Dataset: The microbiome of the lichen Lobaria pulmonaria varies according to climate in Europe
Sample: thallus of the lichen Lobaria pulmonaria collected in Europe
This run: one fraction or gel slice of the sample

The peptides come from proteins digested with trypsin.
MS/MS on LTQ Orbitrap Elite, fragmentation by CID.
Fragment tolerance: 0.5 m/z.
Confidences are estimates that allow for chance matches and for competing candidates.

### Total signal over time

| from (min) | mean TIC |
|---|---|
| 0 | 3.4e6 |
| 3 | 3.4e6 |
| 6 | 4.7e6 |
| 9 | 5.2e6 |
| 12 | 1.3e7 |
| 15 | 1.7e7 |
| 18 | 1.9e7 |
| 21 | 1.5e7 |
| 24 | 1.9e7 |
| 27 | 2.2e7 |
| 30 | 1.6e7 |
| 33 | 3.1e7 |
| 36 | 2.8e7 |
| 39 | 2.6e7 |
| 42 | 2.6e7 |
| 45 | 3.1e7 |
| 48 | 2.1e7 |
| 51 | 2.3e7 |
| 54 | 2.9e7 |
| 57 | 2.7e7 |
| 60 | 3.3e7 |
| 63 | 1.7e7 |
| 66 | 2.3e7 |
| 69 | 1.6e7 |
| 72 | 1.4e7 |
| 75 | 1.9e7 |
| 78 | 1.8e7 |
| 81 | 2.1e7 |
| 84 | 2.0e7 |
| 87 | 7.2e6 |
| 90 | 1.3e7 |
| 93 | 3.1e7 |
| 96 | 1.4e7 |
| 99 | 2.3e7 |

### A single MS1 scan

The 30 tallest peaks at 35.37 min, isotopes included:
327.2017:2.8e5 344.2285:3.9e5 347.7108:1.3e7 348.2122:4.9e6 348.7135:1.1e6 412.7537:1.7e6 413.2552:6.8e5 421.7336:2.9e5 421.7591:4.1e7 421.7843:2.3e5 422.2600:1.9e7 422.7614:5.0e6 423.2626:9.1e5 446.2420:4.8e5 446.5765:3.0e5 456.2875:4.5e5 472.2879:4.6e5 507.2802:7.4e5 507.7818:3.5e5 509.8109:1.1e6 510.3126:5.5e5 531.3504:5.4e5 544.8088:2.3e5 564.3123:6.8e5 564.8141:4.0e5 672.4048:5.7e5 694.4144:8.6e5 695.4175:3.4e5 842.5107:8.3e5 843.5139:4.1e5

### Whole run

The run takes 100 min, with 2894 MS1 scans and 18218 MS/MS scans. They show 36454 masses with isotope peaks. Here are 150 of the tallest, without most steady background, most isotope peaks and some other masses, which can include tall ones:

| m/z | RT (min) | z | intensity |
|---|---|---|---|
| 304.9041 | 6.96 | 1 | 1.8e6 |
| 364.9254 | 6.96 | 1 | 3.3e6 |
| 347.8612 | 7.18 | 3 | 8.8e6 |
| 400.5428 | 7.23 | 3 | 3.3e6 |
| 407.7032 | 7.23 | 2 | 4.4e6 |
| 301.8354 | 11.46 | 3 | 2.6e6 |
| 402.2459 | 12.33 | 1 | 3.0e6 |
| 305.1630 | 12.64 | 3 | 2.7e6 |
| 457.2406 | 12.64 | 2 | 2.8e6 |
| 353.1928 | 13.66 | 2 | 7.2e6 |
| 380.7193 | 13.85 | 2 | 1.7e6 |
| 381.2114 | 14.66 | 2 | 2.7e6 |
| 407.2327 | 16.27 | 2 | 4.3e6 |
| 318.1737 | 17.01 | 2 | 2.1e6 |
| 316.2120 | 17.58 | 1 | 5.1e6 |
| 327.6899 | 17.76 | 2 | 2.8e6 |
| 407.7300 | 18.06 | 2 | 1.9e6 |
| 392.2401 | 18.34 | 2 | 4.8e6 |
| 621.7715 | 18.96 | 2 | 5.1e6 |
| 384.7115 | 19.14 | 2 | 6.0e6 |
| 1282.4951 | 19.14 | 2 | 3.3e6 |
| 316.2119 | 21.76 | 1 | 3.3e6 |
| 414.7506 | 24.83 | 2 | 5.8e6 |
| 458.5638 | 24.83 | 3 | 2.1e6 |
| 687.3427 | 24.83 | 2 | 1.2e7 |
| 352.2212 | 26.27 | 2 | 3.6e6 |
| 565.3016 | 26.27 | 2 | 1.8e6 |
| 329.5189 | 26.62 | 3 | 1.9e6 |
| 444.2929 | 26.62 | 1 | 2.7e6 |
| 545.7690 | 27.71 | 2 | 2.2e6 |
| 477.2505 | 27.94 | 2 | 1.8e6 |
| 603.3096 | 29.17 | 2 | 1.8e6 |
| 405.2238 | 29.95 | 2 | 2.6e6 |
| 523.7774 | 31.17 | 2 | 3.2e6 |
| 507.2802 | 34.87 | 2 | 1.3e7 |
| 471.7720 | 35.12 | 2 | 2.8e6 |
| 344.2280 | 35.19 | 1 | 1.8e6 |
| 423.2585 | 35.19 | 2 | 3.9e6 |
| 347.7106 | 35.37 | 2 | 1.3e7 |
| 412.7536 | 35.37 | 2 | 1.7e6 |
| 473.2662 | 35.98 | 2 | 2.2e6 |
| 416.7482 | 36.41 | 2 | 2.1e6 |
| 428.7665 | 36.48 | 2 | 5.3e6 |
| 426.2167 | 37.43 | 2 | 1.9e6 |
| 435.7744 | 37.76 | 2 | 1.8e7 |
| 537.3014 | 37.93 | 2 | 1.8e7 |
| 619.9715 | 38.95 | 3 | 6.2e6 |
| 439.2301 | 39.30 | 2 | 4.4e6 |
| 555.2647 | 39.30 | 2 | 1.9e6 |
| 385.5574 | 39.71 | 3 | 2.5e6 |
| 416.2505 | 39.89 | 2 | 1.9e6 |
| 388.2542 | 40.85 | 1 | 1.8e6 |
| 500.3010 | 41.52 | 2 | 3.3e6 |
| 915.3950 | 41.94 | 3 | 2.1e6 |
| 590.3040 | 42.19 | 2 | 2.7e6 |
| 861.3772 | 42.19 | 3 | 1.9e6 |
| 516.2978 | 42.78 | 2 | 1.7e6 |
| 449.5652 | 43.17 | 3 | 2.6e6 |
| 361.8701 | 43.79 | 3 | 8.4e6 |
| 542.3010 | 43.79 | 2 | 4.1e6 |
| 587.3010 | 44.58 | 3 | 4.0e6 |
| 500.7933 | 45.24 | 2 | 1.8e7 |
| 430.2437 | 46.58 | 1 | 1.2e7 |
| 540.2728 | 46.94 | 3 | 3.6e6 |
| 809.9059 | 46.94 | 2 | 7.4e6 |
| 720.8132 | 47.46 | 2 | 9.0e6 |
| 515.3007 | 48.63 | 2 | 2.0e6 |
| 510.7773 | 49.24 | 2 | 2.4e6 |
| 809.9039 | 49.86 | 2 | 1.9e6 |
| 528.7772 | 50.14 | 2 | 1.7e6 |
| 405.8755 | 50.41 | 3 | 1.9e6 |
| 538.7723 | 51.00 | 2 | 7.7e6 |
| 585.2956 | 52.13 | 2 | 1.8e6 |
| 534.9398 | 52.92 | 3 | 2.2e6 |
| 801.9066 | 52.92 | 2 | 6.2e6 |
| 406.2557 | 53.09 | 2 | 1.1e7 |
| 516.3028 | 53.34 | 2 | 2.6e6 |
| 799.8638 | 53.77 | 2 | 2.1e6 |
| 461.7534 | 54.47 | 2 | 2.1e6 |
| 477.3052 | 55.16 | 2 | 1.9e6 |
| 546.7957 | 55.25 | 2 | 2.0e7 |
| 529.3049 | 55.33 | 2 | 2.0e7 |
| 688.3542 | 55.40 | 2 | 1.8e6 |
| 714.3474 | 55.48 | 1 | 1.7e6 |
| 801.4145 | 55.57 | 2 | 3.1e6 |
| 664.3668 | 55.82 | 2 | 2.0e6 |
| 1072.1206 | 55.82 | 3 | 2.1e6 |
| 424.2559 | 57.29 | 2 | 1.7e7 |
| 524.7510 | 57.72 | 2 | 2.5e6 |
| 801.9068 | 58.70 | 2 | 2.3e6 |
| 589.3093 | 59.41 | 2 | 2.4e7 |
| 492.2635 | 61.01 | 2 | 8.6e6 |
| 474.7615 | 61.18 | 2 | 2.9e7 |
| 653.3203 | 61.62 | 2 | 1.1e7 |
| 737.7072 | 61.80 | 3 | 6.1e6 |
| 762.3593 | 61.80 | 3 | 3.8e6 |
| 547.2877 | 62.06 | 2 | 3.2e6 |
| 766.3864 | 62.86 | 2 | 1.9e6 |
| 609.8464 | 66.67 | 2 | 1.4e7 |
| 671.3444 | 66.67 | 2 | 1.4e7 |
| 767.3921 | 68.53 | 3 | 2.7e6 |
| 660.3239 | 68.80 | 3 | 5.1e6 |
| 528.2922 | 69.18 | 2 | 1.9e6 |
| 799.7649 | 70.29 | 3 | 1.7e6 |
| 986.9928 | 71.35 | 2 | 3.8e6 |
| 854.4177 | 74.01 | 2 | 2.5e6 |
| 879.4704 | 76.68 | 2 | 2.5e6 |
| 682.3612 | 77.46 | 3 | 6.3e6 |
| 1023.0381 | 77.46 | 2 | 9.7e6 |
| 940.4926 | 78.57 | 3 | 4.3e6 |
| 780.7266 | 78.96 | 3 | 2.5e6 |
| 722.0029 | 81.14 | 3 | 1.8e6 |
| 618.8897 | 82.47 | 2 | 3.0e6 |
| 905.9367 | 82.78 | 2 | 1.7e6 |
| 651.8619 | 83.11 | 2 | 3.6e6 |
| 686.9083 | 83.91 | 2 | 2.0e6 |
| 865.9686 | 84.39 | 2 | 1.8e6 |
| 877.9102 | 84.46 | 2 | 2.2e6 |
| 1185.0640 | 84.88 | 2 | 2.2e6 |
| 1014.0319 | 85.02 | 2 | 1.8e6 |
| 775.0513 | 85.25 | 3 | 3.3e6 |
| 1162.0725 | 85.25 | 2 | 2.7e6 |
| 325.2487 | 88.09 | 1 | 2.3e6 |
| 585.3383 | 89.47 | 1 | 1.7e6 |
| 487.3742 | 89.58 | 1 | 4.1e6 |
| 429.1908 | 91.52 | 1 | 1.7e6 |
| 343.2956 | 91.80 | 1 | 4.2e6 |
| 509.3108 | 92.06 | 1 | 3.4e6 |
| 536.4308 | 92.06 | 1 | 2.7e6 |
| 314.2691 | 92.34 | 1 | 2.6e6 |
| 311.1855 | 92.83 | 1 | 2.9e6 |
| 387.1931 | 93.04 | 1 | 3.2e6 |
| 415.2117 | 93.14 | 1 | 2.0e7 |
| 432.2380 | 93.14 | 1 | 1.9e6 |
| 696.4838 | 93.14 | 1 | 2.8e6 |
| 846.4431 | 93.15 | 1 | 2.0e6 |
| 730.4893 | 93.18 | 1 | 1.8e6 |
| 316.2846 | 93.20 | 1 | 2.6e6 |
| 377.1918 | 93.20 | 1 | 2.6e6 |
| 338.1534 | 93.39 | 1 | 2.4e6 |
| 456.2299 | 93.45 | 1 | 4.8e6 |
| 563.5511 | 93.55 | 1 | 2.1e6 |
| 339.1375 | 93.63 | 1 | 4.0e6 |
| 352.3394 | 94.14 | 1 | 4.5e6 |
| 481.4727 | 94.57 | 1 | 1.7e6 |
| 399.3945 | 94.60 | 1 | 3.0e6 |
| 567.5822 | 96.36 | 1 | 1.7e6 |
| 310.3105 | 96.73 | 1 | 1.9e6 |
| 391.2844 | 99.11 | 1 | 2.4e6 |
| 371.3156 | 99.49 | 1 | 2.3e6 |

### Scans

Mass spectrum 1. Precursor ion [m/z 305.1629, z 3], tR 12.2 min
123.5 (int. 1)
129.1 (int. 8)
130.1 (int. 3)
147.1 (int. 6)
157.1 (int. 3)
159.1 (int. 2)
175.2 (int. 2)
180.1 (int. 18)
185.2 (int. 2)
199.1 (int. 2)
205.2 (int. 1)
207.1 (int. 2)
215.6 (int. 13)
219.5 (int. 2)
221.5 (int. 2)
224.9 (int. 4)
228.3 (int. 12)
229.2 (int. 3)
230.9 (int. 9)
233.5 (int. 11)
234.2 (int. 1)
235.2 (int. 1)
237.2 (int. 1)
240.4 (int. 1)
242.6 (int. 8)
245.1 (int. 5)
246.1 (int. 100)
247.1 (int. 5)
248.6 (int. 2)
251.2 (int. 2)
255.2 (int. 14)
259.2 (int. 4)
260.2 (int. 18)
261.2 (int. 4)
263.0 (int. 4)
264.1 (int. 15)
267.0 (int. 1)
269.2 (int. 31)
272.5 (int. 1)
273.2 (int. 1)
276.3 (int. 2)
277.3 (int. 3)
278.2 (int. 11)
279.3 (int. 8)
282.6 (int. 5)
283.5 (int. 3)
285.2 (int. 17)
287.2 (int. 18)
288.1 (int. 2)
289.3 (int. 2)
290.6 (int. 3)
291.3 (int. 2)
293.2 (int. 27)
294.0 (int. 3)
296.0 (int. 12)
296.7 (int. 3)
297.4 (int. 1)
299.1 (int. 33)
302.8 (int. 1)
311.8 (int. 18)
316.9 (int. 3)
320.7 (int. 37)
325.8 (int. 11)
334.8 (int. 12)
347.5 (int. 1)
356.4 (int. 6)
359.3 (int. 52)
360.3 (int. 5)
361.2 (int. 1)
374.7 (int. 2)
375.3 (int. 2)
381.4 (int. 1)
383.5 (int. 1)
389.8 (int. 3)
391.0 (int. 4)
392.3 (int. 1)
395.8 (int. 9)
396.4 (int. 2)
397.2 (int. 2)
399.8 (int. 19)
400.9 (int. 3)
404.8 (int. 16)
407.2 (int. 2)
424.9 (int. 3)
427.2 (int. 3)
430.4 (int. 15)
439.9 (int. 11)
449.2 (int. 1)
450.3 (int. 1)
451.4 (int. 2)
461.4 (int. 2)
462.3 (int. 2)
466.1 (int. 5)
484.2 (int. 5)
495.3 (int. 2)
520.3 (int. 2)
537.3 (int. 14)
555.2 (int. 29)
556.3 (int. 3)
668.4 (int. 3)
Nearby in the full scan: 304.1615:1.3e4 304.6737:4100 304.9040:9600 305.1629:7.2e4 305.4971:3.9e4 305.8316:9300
Fragment assignments: y3 +IVK at 359.3, y3²⁺ at 180.1, y5²⁺ +GH at 277.3, b6 at 555.2, b6²⁺ at 278.2, y8-H2O²⁺ at 404.8, b2-H2O at 157.1, b6-H2O²⁺ at 269.2, y2 or b3 at 246.1, b7-H2O²⁺ or y6-H2O²⁺ at 325.8, b7²⁺ or y6²⁺ at 334.8, precursor-H2O³⁺ at 299.1, y3 M+1 at 360.3, b6 M+1 at 556.3
Candidates:
1. SSADGHIVK (99%)

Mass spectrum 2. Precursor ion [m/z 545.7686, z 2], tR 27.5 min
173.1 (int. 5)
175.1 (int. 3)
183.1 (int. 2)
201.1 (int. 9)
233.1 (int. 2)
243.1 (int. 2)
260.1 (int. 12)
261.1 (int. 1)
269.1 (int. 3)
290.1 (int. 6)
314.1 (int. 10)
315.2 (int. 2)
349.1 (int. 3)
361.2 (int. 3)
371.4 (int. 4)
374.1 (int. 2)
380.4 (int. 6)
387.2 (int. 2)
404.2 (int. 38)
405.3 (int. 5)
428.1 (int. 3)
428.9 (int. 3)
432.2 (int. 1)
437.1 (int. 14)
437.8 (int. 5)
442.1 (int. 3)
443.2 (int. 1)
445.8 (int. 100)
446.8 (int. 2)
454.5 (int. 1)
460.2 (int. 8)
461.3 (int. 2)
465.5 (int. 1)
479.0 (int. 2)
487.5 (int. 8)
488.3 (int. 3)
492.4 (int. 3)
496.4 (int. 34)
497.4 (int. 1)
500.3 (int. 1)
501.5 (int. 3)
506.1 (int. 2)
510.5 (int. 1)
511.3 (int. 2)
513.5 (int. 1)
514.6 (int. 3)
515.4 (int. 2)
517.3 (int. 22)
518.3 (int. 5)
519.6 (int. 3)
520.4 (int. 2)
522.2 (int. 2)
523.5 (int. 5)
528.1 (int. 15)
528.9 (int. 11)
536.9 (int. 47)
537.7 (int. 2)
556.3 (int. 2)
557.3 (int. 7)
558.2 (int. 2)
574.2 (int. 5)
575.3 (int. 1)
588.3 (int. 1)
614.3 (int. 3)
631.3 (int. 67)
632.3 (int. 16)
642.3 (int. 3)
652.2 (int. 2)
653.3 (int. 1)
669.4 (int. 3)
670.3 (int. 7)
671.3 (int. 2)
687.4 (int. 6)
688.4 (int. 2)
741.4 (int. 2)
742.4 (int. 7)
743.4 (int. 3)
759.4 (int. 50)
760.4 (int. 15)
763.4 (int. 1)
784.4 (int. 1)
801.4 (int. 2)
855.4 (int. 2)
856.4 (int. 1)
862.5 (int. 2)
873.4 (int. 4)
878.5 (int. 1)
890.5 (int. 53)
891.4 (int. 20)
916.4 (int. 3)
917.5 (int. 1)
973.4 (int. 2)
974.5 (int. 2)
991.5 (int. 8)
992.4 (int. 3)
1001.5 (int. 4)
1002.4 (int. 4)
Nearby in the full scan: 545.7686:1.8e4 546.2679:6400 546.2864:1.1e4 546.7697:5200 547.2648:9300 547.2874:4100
Fragment assignments: y1 +R at 175.1, y2 +D at 290.1, y3 +N at 404.2, y4 +L at 517.3, y5 +N at 631.3, y6 +Q at 759.4, y7 +M at 890.5, y7²⁺ at 445.8, y8 +T at 991.5, y8²⁺ at 496.4, b2 +VT at 201.1, b4 +MQ at 460.2, b5 +N at 574.2, b6 +L at 687.4, b8 +ND at 916.4, y5-NH3 at 614.3, y6-H2O at 741.4, y6-NH3 at 742.4, y7-NH3 at 873.4, b3-H2O at 314.1, b4-H2O at 442.1, b5-NH3 at 557.3, b6-H2O at 669.4, b6-NH3 at 670.3, a2 at 173.1, precursor-H2O²⁺ at 536.9, y3 M+1 at 405.3, b4 M+1 at 461.3, y4 M+1 at 518.3, b5-NH3 M+1 at 558.2, b5 M+1 at 575.3, y5 M+1 at 632.3, b6-NH3 M+1 at 671.3, b6 M+1 at 688.4, y6-NH3 M+1 at 743.4, y6 M+1 at 760.4, y7 M+1 at 891.4, b8 M+1 at 917.5, y8 M+1 at 992.4
Candidates:
1. VTMQNLNDR (99%)

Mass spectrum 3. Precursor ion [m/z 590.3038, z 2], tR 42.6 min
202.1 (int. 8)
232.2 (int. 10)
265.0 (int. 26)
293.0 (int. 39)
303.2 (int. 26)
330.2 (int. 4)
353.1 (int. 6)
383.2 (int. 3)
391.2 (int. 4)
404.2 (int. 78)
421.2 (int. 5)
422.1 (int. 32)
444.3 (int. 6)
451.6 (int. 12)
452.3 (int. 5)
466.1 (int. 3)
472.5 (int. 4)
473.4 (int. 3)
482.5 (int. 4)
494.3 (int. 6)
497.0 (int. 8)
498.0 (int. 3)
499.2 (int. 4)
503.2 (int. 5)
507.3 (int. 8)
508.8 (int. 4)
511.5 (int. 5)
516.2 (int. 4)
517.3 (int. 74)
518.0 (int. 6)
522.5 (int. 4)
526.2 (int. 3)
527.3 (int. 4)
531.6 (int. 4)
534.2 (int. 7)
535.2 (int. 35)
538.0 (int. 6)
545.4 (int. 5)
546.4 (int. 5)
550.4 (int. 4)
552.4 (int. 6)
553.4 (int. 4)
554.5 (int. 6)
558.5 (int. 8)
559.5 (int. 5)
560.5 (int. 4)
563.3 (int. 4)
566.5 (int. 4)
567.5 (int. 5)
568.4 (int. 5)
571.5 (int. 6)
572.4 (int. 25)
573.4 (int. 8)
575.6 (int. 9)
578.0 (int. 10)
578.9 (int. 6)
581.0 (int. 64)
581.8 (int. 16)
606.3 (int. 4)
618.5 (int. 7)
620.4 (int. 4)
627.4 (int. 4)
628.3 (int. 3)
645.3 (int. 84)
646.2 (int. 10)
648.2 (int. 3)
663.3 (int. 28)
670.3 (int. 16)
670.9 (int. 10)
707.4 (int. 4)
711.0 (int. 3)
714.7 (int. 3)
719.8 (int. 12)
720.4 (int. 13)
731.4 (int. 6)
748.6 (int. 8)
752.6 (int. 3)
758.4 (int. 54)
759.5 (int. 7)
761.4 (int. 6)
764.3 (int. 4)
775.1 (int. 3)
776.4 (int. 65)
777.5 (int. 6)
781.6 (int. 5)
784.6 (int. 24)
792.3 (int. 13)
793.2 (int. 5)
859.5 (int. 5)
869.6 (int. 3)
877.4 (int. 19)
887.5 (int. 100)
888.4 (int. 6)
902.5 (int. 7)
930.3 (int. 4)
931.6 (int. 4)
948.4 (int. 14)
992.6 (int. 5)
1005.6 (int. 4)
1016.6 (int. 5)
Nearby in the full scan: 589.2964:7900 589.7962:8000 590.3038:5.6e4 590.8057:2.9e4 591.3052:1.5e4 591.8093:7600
Fragment assignments: y2 +GR at 232.2, y3 +A at 303.2, y4 +T at 404.2, y5 +I at 517.3, y6 +Q at 645.3, y7 +L at 758.4, y8 +E at 887.5, y9 +E at 1016.6, b2 +YE at 293.0, b3 +E at 422.1, b4 +L at 535.2, b5 +Q at 663.3, b6 +I at 776.4, b7 +T at 877.4, b8 +A at 948.4, y5-H2O at 499.2, y6-H2O at 627.4, b7-H2O at 859.5, a2 at 265.0, a4 at 507.3, precursor-H2O²⁺ at 581.0, y7 M+1 at 759.5, b6 M+1 at 777.5, y8 M+1 at 888.4
Candidates:
1. YEELQITAGR (99%)

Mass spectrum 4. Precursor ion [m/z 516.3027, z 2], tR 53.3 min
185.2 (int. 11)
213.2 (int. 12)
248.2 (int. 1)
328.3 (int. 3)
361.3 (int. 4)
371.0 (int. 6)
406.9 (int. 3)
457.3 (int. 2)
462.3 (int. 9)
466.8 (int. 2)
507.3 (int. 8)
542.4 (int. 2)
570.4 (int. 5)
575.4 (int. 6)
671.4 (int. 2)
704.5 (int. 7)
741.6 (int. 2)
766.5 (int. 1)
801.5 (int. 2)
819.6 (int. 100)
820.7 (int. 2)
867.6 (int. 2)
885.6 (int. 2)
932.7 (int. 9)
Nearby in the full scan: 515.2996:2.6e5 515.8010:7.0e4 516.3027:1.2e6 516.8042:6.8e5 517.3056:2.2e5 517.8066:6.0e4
Fragment assignments: y2 +TK at 248.2, y3 +L at 361.3, y4 +T at 462.3, y5 +L at 575.4, y6 +E at 704.5, y7 +D at 819.6, y8 +L at 932.7, y8²⁺ at 466.8, b2 +VL at 213.2, b3 +D at 328.3, b4 +E at 457.3, b5 +L at 570.4, b6 +T at 671.4, b8 +LT at 885.6, y7-H2O at 801.5, b7-H2O at 766.5, b8-H2O at 867.6, a2 at 185.2, precursor-H2O²⁺ at 507.3, y7 M+1 at 820.7
Candidates:
1. VLDELTLTK (99%)

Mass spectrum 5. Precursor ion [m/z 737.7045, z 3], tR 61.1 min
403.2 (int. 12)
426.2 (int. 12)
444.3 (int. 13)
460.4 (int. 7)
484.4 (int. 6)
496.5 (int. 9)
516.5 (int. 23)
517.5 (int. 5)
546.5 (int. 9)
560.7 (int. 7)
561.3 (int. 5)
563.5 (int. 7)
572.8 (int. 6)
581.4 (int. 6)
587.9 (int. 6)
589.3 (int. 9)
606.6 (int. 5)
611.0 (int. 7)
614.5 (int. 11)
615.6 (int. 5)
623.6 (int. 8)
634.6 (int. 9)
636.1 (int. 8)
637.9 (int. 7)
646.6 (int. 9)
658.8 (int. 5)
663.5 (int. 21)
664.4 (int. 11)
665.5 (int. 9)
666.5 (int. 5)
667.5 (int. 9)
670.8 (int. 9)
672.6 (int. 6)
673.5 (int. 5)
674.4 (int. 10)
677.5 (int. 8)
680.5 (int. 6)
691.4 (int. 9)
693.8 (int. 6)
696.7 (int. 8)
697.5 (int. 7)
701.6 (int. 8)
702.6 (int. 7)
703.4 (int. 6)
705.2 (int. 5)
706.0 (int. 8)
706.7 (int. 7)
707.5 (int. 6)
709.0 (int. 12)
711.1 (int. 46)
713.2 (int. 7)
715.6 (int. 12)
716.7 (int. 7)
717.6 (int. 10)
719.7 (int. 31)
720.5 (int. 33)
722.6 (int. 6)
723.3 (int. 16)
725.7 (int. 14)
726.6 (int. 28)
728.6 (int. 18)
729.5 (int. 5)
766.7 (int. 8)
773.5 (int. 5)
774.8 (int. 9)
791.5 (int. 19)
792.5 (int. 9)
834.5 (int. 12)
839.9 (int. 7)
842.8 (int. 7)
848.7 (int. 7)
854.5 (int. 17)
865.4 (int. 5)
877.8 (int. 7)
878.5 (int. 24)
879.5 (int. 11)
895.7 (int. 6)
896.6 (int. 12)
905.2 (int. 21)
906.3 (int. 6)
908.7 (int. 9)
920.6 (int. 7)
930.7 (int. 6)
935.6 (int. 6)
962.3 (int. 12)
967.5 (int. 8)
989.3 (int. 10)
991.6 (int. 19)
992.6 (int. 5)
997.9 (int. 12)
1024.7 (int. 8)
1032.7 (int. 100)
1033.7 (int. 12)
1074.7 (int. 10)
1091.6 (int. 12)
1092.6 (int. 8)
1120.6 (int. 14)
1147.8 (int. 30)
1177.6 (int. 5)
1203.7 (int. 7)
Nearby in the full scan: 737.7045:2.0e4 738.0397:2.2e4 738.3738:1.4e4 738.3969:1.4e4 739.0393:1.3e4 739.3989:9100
Fragment assignments: y4 at 403.2, y5 +I at 516.5, y6 +F at 663.5, y7 +Q at 791.5, y8 +E at 920.6, y10 +GN at 1091.6, y10²⁺ at 546.5, y11²⁺ +E at 611.0, y12²⁺ +L at 667.5, b8 at 878.5, b9 +L at 991.6, b9²⁺ at 496.5, b10 +E at 1120.6, b11 +G at 1177.6, b11²⁺ at 589.3, b12²⁺ +N at 646.6, b13²⁺ +E at 711.1, b15²⁺ +QF at 848.7, b16²⁺ +I at 905.2, b17²⁺ +N at 962.3, b18²⁺ +A at 997.9, y7-H2O at 773.5, b14²⁺ or y14²⁺ at 774.8, y5 M+1 at 517.5, y7 M+1 at 792.5, b8 M+1 at 879.5, b9 M+1 at 992.6, y10 M+1 at 1092.6
Candidates:
1. LGEHNIDVLEGNEQFINAAK (99%)

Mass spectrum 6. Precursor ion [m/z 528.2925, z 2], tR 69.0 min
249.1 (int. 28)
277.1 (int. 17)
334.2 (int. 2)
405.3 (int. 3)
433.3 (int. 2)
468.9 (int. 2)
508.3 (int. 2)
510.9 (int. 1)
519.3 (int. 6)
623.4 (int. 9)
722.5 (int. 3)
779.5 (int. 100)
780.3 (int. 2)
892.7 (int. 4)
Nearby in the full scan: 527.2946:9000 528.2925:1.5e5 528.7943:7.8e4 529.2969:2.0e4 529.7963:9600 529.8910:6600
Fragment assignments: y5 at 623.4, y6 +V at 722.5, y7 +G at 779.5, y8 +L at 892.7, b2 +YL at 277.1, b3 +G at 334.2, b4 +V at 433.3, a2 at 249.1, a4 at 405.3, precursor-H2O²⁺ at 519.3, y7 M+1 at 780.3
Candidates:
1. YLGVDLFTK (99%)

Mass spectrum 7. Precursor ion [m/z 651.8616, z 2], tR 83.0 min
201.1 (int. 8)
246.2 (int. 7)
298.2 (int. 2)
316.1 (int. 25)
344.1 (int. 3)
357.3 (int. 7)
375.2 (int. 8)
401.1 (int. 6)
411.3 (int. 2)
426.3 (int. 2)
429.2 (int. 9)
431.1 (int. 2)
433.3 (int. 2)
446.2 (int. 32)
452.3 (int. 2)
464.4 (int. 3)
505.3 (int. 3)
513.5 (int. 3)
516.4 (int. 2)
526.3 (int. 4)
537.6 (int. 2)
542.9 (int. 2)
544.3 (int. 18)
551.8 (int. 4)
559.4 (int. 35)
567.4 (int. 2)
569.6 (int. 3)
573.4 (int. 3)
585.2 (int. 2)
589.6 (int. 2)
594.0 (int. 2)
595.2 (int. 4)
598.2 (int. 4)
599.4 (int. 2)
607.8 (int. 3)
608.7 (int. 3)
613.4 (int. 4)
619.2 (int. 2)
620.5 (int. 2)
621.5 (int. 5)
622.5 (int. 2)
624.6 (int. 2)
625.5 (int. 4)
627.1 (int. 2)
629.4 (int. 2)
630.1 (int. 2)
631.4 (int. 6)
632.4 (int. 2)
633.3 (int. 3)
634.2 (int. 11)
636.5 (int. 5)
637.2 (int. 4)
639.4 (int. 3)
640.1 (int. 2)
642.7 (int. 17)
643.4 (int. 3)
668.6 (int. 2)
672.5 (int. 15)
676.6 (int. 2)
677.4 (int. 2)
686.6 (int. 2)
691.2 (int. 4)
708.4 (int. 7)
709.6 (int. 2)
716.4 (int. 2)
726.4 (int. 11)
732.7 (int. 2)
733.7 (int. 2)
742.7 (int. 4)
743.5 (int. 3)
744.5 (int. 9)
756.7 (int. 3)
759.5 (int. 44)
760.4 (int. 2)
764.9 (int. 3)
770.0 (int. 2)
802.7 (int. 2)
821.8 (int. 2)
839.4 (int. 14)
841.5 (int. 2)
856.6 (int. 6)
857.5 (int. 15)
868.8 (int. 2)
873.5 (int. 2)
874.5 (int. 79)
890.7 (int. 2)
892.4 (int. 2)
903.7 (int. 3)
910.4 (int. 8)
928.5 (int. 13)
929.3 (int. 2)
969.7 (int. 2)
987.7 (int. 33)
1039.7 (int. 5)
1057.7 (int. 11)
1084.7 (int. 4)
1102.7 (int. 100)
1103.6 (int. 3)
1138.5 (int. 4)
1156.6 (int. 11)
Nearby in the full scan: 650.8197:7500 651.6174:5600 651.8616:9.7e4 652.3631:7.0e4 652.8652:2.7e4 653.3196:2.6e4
Fragment assignments: y2 +VK at 246.2, y3 +E at 375.2, y4 +A at 446.2, y5 +I at 559.4, y6 +I at 672.5, y7 +S at 759.5, y8 +D at 874.5, y9 +L at 987.7, y10 +D at 1102.7, y10²⁺ at 551.8, b2 +SL at 201.1, b3 +D at 316.1, b4 +L at 429.2, b5 +D at 544.3, b6 +S at 631.4, b7 +I at 744.5, b8 +I at 857.5, b9 +A at 928.5, b10 +E at 1057.7, b11 +V at 1156.6, y3-H2O at 357.3, y8-H2O at 856.6, y10-H2O at 1084.7, b4-H2O at 411.3, b5-H2O at 526.3, b6-H2O at 613.4, b7-H2O at 726.4, b8-H2O at 839.4, b9-H2O at 910.4, b11-H2O at 1138.5, a7 at 716.4, precursor-H2O²⁺ at 642.7, b6 M+1 at 632.4, y7 M+1 at 760.4, b9 M+1 at 929.3, y10 M+1 at 1103.6
Candidates:
1. SLDLDSIIAEVK (99%)

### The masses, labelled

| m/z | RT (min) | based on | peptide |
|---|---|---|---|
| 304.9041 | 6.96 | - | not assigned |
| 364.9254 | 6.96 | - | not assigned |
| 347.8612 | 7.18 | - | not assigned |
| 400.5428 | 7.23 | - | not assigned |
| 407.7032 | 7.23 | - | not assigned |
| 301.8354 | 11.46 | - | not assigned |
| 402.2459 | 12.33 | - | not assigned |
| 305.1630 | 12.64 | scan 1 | SSADGHIVK |
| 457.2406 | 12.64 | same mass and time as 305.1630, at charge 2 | SSADGHIVK |
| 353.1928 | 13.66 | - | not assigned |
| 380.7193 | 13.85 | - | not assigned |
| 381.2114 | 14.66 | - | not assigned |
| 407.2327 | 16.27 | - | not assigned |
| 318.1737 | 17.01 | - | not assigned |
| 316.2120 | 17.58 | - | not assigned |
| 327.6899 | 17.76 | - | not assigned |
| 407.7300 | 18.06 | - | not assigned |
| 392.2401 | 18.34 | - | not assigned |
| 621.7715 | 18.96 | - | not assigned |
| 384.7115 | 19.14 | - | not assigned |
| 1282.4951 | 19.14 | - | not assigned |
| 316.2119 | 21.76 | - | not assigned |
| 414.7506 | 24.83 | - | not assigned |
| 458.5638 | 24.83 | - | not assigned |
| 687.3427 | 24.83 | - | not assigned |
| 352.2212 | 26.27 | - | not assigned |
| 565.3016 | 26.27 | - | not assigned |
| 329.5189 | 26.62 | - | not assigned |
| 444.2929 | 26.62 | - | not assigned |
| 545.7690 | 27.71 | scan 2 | VTMQNLNDR |
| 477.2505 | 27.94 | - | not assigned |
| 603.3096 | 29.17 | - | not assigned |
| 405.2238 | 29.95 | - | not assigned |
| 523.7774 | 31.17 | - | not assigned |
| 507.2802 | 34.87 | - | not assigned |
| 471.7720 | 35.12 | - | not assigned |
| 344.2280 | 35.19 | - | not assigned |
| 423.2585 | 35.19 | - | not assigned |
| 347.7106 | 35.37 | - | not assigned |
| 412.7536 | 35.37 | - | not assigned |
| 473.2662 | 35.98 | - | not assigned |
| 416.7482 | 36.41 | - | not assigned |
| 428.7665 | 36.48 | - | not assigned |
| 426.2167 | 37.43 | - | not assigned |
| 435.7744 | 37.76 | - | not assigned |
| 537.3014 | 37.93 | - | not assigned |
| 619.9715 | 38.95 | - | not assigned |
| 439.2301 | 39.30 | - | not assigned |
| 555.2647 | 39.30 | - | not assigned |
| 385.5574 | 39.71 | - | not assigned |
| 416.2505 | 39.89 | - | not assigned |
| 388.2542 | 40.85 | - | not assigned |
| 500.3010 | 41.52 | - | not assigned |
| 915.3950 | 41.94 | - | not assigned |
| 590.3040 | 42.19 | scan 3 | YEELQITAGR |
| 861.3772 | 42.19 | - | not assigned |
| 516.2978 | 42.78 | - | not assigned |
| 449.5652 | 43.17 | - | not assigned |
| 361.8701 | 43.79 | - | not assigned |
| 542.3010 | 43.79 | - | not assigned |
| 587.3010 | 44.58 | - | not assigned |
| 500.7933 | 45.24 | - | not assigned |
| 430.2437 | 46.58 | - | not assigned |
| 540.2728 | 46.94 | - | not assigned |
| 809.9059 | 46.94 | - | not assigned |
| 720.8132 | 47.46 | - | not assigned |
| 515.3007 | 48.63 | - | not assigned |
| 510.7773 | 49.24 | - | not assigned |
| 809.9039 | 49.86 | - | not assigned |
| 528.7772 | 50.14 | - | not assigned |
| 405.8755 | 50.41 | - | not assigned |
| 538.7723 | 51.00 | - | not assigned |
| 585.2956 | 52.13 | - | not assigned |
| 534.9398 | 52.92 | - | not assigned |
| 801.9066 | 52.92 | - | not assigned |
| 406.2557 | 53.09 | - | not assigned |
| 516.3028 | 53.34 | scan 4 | VLDELTLTK |
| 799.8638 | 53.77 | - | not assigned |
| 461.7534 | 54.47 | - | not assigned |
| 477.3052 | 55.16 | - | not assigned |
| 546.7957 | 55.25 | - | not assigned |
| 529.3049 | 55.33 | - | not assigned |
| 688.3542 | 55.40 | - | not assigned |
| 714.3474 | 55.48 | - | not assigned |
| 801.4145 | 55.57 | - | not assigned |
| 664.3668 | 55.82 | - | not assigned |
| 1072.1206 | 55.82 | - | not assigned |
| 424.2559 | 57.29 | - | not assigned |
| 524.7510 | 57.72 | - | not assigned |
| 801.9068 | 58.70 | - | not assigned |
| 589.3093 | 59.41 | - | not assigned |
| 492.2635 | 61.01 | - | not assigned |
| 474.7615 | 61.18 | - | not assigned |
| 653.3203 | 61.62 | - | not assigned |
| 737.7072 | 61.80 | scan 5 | LGEHNIDVLEGNEQFINAAK |
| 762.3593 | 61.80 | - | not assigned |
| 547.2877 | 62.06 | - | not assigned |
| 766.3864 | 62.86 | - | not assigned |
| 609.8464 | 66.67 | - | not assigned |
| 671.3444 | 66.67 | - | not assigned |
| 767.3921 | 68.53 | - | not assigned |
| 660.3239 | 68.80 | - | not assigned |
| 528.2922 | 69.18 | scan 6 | YLGVDLFTK |
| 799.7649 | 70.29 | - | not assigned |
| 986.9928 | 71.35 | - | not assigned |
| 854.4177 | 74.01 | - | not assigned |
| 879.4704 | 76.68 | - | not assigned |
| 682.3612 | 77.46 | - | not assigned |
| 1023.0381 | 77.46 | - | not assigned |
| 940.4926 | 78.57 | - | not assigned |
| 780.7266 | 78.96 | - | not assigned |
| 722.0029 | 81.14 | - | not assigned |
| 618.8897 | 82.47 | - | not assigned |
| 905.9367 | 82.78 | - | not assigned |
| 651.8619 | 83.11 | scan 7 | SLDLDSIIAEVK |
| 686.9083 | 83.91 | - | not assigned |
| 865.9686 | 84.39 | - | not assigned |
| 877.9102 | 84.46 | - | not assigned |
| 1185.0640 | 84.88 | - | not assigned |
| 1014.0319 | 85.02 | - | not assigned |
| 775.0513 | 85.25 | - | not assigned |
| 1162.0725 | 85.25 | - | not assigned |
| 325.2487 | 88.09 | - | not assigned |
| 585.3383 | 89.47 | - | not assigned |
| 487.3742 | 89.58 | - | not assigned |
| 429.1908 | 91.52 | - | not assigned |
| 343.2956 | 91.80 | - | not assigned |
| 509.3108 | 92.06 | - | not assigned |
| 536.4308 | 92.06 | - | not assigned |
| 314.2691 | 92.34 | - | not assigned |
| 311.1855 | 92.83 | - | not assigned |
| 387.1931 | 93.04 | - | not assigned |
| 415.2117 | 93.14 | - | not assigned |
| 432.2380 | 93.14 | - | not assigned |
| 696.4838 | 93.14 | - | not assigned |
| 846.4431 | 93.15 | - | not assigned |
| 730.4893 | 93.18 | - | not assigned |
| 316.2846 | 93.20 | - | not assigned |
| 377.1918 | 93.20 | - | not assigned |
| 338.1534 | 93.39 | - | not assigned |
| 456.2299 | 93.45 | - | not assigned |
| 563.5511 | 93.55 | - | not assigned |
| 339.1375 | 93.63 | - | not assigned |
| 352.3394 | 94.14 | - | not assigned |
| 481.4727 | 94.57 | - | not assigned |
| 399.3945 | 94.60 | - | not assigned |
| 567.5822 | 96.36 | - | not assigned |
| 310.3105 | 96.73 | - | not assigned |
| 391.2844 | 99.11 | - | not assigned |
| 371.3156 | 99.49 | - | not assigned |